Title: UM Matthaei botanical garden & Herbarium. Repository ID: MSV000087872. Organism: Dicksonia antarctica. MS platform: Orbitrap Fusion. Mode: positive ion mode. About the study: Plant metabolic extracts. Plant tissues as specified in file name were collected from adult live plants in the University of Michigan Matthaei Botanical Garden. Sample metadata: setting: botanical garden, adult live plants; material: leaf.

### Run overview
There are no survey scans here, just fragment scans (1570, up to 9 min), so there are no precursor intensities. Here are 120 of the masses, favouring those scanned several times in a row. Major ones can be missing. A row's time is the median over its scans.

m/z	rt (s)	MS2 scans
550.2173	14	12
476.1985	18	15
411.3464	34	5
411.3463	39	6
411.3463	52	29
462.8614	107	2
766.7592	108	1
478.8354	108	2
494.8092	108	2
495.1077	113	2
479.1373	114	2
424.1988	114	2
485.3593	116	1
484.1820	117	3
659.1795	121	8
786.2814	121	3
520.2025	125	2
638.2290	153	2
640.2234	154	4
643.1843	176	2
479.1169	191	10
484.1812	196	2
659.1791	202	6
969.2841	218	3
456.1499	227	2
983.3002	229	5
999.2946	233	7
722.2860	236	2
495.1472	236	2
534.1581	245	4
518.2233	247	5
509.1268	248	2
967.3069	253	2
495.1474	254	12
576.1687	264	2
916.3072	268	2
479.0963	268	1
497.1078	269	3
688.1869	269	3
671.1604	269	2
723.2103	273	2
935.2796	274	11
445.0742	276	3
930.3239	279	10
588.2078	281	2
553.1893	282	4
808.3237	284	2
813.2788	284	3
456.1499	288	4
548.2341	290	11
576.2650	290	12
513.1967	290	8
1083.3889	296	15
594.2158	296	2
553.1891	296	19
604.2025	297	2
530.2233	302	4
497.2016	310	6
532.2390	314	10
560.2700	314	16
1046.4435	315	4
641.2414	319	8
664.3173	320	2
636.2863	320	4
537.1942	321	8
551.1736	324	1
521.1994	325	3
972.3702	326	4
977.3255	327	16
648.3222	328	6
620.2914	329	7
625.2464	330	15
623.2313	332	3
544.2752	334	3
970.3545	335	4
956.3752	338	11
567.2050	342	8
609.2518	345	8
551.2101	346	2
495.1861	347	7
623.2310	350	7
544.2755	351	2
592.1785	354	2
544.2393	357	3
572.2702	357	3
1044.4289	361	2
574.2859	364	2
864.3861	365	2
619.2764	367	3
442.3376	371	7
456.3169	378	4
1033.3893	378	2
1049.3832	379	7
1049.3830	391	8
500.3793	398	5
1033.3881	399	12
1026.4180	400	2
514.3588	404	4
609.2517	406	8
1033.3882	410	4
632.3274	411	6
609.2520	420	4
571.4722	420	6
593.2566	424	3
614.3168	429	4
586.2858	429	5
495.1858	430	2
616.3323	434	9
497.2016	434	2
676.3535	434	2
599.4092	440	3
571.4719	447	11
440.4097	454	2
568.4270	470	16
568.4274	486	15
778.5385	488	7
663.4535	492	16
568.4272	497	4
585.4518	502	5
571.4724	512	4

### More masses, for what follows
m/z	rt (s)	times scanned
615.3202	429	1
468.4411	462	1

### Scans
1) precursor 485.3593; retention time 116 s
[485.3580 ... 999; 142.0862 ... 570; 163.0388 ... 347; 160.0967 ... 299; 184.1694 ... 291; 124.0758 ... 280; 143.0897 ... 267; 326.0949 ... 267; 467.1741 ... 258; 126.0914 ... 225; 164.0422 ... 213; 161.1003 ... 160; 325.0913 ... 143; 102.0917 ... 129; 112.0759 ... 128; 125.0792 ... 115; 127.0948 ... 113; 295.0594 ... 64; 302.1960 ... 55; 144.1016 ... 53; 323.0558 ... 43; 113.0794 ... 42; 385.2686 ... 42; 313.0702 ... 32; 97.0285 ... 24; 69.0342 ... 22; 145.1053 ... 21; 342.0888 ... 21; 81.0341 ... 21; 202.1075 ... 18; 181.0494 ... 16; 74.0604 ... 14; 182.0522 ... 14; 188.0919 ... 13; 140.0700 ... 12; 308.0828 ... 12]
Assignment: [M+H]+ of C26H48N2O6; best candidate, uncertain: CC1(C)CC(OC(=O)CCC(=O)OC2CC(C)(C)N(CCO)C(C)(C)C2)CC(C)(C)N1CCO. A better scan would help confirm this. Confidence 0.58.
Possible structures for C26H48N2O6 [M+H]+ (probability): CC1(C)CC(OC(=O)CCC(=O)OC2CC(C)(C)N(CCO)C(C)(C)C2)CC(C)(C)N1CCO 58%; CCON1C(C)(C)CC(OC(=O)CCC(=O)OC2CC(C)(C)N(OCC)C(C)(C)C2)CC1(C)C 4%; other 38%
Annotated peaks: m/z 97.0285 C5H5O2+; m/z 102.0917 C5H12NO+; m/z 112.0759 C6H10NO+; m/z 124.0758 C7H10NO+; m/z 126.0914 C7H12NO+; m/z 142.0862 C7H12NO2+; m/z 144.1016 C7H14NO2+; m/z 160.0967 C7H14NO3+; m/z 184.1694 C11H22NO+; m/z 302.1960 C15H28NO5+; m/z 385.2686 C20H37N2O5+; m/z 485.3580 C26H49N2O6+ (precursor)

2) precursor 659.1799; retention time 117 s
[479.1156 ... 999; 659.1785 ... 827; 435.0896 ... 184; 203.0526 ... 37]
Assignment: C26H36NaO18+; most likely C26H36O18 as [M+Na]+. No structure assigned. Another ion of the same compound would help confirm this. Confidence 0.79.
Annotated peaks: m/z 435.0896 C18H20NaO11+; m/z 479.1156 C20H24NaO12+; m/z 659.1785 C26H36NaO18+ (precursor)

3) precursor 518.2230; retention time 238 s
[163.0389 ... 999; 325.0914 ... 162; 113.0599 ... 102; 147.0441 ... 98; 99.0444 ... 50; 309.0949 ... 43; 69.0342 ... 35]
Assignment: C23H36NO12+; most likely C23H32O12 as [M+NH4]+. No structure assigned. Confidence 0.97.
Annotated peaks: m/z 99.0444 C5H7O2+; m/z 113.0599 C6H9O2+; m/z 147.0441 C9H7O2+; m/z 325.0914 C15H17O8+

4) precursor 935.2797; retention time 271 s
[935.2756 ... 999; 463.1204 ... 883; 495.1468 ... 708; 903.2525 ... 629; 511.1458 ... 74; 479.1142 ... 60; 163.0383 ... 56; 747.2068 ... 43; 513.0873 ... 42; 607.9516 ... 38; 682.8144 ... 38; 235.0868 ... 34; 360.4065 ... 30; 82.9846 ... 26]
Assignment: C41H52NaO23+; most likely C41H52O23 as [M+Na]+. No structure assigned. Another ion of the same compound would help confirm this. Confidence 0.90.
Annotated peaks: m/z 903.2525 C40H48NaO22+ loss of CH4O; m/z 935.2756 C41H52NaO23+ (precursor)

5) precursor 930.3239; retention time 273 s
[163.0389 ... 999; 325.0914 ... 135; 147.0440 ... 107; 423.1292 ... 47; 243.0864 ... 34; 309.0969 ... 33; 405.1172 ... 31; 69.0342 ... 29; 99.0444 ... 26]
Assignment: C41H56NO23+; most likely C41H52O23 as [M+NH4]+. No structure assigned. Confidence 0.97.
Annotated peaks: m/z 147.0440 C9H7O2+; m/z 325.0914 C15H17O8+; m/z 423.1292 C20H23O10+

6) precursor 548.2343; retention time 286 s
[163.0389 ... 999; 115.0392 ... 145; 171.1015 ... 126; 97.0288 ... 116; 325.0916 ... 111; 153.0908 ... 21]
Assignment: Tentatively CCC(C)OC1OC(COC2OCC(O)(COC(=O)C=Cc3ccc(O)c(O)c3)C2O)C(O)C(O)C1O or a related isomer (C24H34O13, [M+NH4]+). Confidence 0.51.
Annotated peaks: m/z 97.0288 C5H5O2+; m/z 115.0392 C5H7O3+; m/z 171.1015 C9H15O3+; m/z 325.0916 C15H17O8+

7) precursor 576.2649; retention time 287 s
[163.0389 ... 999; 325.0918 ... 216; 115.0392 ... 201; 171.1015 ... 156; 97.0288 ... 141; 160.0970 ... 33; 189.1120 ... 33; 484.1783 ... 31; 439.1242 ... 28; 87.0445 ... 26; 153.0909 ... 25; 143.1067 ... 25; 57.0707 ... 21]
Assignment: C26H42NO13+; most likely C26H38O13 as [M+NH4]+. No structure assigned. Confidence 0.99.
Annotated peaks: m/z 97.0288 C5H5O2+; m/z 115.0392 C5H7O3+; m/z 171.1015 C9H15O3+; m/z 325.0918 C15H17O8+

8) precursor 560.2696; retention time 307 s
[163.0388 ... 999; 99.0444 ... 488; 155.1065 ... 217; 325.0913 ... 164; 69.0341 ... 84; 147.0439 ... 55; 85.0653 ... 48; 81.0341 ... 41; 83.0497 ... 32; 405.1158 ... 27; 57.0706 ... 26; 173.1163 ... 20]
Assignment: C26H42NO12+; most likely C26H38O12 as [M+NH4]+. No structure assigned. Confidence 0.91.
Annotated peaks: m/z 69.0341 C4H5O+; m/z 81.0341 C5H5O+; m/z 85.0653 C5H9O+; m/z 99.0444 C5H7O2+; m/z 147.0439 C9H7O2+; m/z 155.1065 C9H15O2+; m/z 325.0913 C15H17O8+

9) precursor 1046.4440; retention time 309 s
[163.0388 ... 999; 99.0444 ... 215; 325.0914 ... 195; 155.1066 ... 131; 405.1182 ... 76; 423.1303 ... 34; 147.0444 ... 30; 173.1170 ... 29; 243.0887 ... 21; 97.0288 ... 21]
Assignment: C48H72NO24+; most likely C24H34O12 as [2M+NH4]+. No structure assigned. Another ion of the same compound would help confirm this. Confidence 0.75.
Annotated peaks: m/z 99.0444 C5H7O2+; m/z 155.1066 C9H15O2+; m/z 325.0914 C15H17O8+; m/z 405.1182 C20H21O9+

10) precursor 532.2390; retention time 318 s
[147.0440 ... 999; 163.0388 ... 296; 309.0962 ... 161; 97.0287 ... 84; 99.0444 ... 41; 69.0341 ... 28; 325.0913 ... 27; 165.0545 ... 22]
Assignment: C24H38NO12+; most likely C24H34O12 as [M+NH4]+. No structure assigned. Confidence 0.98.
Annotated peaks: m/z 97.0287 C5H5O2+; m/z 99.0444 C5H7O2+; m/z 147.0440 C9H7O2+; m/z 309.0962 C15H17O7+

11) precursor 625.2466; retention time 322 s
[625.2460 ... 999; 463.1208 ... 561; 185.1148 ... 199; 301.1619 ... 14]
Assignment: C28H42NaO14+; most likely C28H42O14 as [M+Na]+. No structure assigned. A better scan would help confirm this. Confidence 0.92.
Annotated peaks: m/z 185.1148 C8H18NaO3+; m/z 463.1208 C20H24NaO11+; m/z 625.2460 C28H42NaO14+ (precursor)

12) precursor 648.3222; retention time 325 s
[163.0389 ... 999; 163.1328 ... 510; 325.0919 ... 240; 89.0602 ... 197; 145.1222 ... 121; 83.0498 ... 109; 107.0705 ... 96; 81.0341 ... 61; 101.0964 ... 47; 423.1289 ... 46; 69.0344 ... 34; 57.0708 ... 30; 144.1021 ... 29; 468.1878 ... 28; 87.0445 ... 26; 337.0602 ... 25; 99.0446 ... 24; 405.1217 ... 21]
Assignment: C30H50NO14+; most likely C30H46O14 as [M+NH4]+. No structure assigned. A better scan would help confirm this. Confidence 0.86.
Annotated peaks: m/z 81.0341 C5H5O+; m/z 83.0498 C5H7O+; m/z 89.0602 C4H9O2+; m/z 101.0964 C6H13O+; m/z 107.0705 C4H11O3+; m/z 145.1222 C8H17O2+; m/z 163.1328 C8H19O3+; m/z 325.0919 C15H17O8+

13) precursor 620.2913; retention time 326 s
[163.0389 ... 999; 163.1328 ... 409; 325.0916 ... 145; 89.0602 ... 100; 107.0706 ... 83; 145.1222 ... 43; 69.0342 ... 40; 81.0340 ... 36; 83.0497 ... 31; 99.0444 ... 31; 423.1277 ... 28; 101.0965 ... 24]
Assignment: Comes out with scan 11, and together they fit one molecule, C28H42O14, as [M+Na]+ there and [M+NH4]+ here. So this ion is probably C28H46NO14+.
Annotated peaks: m/z 69.0342 C4H5O+; m/z 89.0602 C4H9O2+; m/z 107.0706 C4H11O3+; m/z 145.1222 C8H17O2+; m/z 163.1328 C8H19O3+; m/z 325.0916 C15H17O8+

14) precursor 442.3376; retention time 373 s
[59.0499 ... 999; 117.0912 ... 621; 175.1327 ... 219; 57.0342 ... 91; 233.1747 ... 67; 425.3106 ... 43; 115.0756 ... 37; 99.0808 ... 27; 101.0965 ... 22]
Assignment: [M+NH4]+ of C21H44O8, probably PPG (7), CC(O)COC(C)COC(C)COC(C)COC(C)COC(C)COC(C)CO. Confidence 0.86.
Possible structures for C21H44O8 [M+NH4]+ (probability): PPG (7), CC(O)COC(C)COC(C)COC(C)COC(C)COC(C)COC(C)CO 86%; CC(O)COCC(C)OCC(C)OCC(C)OCC(C)OCC(C)OCC(C)O 3%; other 11%
Annotated peaks: m/z 57.0342 C3H5O+; m/z 59.0499 C3H7O+; m/z 117.0912 C6H13O2+; m/z 175.1327 C9H19O3+; m/z 233.1747 C12H25O4+; m/z 425.3106 C21H45O8+ loss of NH3

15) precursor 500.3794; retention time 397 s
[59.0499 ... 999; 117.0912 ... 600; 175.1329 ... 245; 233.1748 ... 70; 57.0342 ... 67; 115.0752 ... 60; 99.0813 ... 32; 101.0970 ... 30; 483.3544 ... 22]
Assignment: [M+NH4]+ of C24H50O9, probably PPG (8), CC(O)COC(C)COC(C)COC(C)COC(C)COC(C)COC(C)COC(C)CO. Confidence 0.72.
Possible structures for C24H50O9 [M+NH4]+ (probability): PPG (8), CC(O)COC(C)COC(C)COC(C)COC(C)COC(C)COC(C)COC(C)CO 72%; CC(O)COC(C)COC(C)COC(C)COCC(C)OCC(C)OCC(C)OCC(C)O 6%; other 22%
Annotated peaks: m/z 57.0342 C3H5O+; m/z 59.0499 C3H7O+; m/z 115.0752 C6H11O2+; m/z 117.0912 C6H13O2+; m/z 175.1329 C9H19O3+; m/z 233.1748 C12H25O4+

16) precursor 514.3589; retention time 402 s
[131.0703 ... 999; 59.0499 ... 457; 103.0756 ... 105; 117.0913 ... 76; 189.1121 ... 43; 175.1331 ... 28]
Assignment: C24H52NO10+; most likely C24H48O10 as [M+NH4]+. No structure assigned. Confidence 0.98.
Possible structures for C24H48O10 [M+NH4]+ (probability): CC(O)COC(C)COC(C)COC(C)COC(C)COC(C)COC(C)COC(C)C(=O)O (in silico) 16%; CC(O)COC(C)COC(C)COC(C)C(=O)OC(C)COC(C)COC(C)COC(C)CO 8%; CC(O)COC(C)COC(C)COC(C)COC(C)COC(C)COC(C)COCCC(=O)O 4%; other 72%
Annotated peaks: m/z 59.0499 C3H7O+; m/z 103.0756 C5H11O2+; m/z 117.0913 C6H13O2+; m/z 131.0703 C6H11O3+; m/z 189.1121 C9H17O4+

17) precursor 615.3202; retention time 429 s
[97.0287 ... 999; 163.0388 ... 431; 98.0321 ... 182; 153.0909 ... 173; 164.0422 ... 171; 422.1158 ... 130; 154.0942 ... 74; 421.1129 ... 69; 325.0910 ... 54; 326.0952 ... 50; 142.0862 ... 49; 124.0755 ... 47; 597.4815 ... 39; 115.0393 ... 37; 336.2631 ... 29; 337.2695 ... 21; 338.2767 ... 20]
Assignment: Tentatively Neomycin, NCC1OC(OC2C(CO)OC(OC3C(O)C(N)CC(N)C3OC3OC(CN)C(O)C(O)C3N)C2O)C(N)C(O)C1O or a related isomer (C23H46N6O13, [M+H]+). Confidence 0.62.
Annotated peaks: m/z 97.0287 C5H5O2+; m/z 124.0755 C7H10NO+; m/z 142.0862 C7H12NO2+; m/z 153.0909 C9H13O2+; m/z 326.0952 C8H16N5O9+

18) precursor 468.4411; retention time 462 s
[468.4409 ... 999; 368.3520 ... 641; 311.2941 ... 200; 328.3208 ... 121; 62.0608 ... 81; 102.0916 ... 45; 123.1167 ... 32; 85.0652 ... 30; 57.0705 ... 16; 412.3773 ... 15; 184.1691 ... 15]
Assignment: [M+H]+ of C29H57NO3; probably CCCCCCCCCCCCCCCCCC(=O)OCCN1C(C)(C)CC(O)CC1(C)C or a near isomer. Confidence 0.71.
Annotated peaks: m/z 62.0608 C2H8NO+; m/z 85.0652 C5H9O+; m/z 102.0916 C5H12NO+; m/z 123.1167 C9H15+; m/z 311.2941 C20H39O2+; m/z 328.3208 C20H42NO2+; m/z 368.3520 C23H46NO2+; m/z 468.4409 C29H58NO3+ (precursor)

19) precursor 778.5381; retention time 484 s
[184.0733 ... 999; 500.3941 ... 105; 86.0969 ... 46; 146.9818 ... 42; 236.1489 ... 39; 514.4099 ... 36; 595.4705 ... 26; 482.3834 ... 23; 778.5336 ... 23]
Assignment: C44H77NO8P+; most likely C44H76NO8P as [M+H]+. No structure assigned. Confidence 0.95.
Annotated peaks: m/z 86.0969 C5H12N+; m/z 184.0733 C5H15NO4P+; m/z 778.5336 C44H77NO8P+ (precursor)

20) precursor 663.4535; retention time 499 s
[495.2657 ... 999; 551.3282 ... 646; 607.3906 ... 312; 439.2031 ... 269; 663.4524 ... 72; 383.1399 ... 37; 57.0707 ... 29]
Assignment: C42H63O4P, seen as [M+H]+. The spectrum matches Tris(2,4-di-tert-butylphenyl)phosphate, CC(C)(C)c1ccc(OP(=O)(Oc2ccc(C(C)(C)C)cc2C(C)(C)C)Oc2ccc(C(C)(C)C)cc2C(C)(C)C)c(C(C)(C)C)c1 (MSI level 2).
Annotated peaks: m/z 383.1399 C22H24O4P+; m/z 439.2031 C26H32O4P+; m/z 495.2657 C30H40O4P+; m/z 551.3282 C34H48O4P+; m/z 607.3906 C38H56O4P+ loss of C4H8; m/z 663.4524 C42H64O4P+ (precursor)

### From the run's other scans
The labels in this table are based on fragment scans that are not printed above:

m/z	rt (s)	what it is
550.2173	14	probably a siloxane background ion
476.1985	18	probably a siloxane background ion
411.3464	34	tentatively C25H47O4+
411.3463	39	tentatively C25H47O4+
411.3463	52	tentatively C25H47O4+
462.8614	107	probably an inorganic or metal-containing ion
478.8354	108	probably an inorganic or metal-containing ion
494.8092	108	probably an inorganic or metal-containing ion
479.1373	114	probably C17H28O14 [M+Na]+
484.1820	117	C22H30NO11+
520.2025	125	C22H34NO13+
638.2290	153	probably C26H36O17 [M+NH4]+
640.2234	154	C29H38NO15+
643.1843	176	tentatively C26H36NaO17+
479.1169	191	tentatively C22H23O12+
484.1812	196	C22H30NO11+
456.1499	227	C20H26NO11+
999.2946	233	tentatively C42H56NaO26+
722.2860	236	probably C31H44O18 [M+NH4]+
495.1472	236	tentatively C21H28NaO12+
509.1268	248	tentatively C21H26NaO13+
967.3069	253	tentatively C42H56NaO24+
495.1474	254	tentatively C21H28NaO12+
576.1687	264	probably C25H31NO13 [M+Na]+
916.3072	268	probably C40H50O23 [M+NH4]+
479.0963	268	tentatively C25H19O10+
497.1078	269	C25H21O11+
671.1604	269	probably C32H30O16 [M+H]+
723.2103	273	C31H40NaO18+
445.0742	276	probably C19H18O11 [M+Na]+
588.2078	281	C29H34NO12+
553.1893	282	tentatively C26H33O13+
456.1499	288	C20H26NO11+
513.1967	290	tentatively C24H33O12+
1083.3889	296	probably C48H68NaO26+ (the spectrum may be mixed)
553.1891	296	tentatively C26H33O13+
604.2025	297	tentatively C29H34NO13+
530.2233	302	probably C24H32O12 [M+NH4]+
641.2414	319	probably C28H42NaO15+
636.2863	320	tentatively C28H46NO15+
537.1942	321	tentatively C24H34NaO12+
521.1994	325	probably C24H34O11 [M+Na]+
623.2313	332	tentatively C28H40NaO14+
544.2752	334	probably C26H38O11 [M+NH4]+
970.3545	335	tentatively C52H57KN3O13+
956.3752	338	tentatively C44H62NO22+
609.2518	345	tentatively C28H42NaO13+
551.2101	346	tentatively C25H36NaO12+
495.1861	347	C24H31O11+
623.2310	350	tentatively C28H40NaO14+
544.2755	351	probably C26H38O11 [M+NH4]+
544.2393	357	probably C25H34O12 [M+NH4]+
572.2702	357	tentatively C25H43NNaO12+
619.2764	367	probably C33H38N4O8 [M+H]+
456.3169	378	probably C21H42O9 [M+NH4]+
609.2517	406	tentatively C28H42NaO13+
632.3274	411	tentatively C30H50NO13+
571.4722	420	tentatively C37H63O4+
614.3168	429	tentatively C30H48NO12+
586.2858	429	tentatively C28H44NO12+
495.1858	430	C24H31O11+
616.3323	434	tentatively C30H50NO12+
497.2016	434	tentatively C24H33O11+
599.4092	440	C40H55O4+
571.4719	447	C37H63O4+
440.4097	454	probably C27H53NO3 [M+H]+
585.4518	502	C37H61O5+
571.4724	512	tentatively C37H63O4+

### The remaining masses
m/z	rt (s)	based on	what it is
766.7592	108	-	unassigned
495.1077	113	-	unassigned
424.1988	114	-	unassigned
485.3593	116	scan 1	tentatively CC1(C)CC(OC(=O)CCC(=O)OC2CC(C)(C)N(CCO)C(C)(C)C2)CC(C)(C)N1CCO, C26H48N2O6 [M+H]+, usually a lab contaminant
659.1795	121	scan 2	probably C26H36O18 [M+Na]+
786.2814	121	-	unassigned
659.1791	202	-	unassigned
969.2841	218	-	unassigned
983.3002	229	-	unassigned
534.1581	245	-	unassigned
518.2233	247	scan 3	probably C23H32O12 [M+NH4]+
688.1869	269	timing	probably [M+NH4]+ of the molecule that gives 671.1604 (C32H30O16)
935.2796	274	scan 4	probably C41H52O23 [M+Na]+
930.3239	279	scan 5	probably C41H52O23 [M+NH4]+
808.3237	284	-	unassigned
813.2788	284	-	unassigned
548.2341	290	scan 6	tentatively CCC(C)OC1OC(COC2OCC(O)(COC(=O)C=Cc3ccc(O)c(O)c3)C2O)C(O)C(O)C1O or an isomer, C24H34O13 [M+NH4]+
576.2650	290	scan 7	probably C26H38O13 [M+NH4]+
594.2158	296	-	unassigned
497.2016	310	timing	probably [M+H-H2O]+ of the molecule that gives 1046.4435 (C24H34O12)
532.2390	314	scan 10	probably C24H34O12 [M+NH4]+
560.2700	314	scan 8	probably C26H38O12 [M+NH4]+
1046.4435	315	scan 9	probably C24H34O12 [2M+NH4]+
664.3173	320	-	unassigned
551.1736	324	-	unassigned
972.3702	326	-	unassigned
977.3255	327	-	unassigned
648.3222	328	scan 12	probably C30H46O14 [M+NH4]+
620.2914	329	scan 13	probably C28H42O14 [M+NH4]+
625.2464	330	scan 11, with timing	probably [M+Na]+ of the molecule that gives 620.2914 (C28H42O14)
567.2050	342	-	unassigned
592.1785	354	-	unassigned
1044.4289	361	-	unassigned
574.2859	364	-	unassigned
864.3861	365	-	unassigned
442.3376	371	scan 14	likely PPG (7), C21H44O8 [M+NH4]+, usually a lab contaminant
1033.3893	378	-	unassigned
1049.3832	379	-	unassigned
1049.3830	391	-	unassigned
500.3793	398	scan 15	likely PPG (8), C24H50O9 [M+NH4]+, usually a lab contaminant
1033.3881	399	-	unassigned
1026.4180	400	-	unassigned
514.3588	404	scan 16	probably C24H48O10 [M+NH4]+
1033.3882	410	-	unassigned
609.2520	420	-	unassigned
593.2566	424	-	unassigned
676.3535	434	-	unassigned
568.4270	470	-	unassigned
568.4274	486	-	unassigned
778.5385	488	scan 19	probably C44H76NO8P [M+H]+
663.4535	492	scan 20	putatively Tris(2,4-di-tert-butylphenyl)phosphate, C42H63O4P [M+H]+, usually a lab contaminant
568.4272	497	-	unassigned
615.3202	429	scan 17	tentatively Neomycin or an isomer, C23H46N6O13 [M+H]+
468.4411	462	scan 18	likely CCCCCCCCCCCCCCCCCC(=O)OCCN1C(C)(C)CC(O)CC1(C)C or an isomer, C29H57NO3 [M+H]+, usually a lab contaminant

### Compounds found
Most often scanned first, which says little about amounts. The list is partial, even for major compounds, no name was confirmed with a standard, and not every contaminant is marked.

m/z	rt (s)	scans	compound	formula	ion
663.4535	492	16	putatively Tris(2,4-di-tert-butylphenyl)phosphate, usually a lab contaminant	C42H63O4P	[M+H]+
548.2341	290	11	tentatively CCC(C)OC1OC(COC2OCC(O)(COC(=O)C=Cc3ccc(O)c(O)c3)C2O)C(O)C(O)C1O or an isomer	C24H34O13	[M+NH4]+
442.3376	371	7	likely PPG (7), usually a lab contaminant	C21H44O8	[M+NH4]+
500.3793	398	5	likely PPG (8), usually a lab contaminant	C24H50O9	[M+NH4]+
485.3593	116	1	tentatively CC1(C)CC(OC(=O)CCC(=O)OC2CC(C)(C)N(CCO)C(C)(C)C2)CC(C)(C)N1CCO, usually a lab contaminant	C26H48N2O6	[M+H]+
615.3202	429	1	tentatively Neomycin or an isomer	C23H46N6O13	[M+H]+
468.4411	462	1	likely CCCCCCCCCCCCCCCCCC(=O)OCCN1C(C)(C)CC(O)CC1(C)C or an isomer, usually a lab contaminant	C29H57NO3	[M+H]+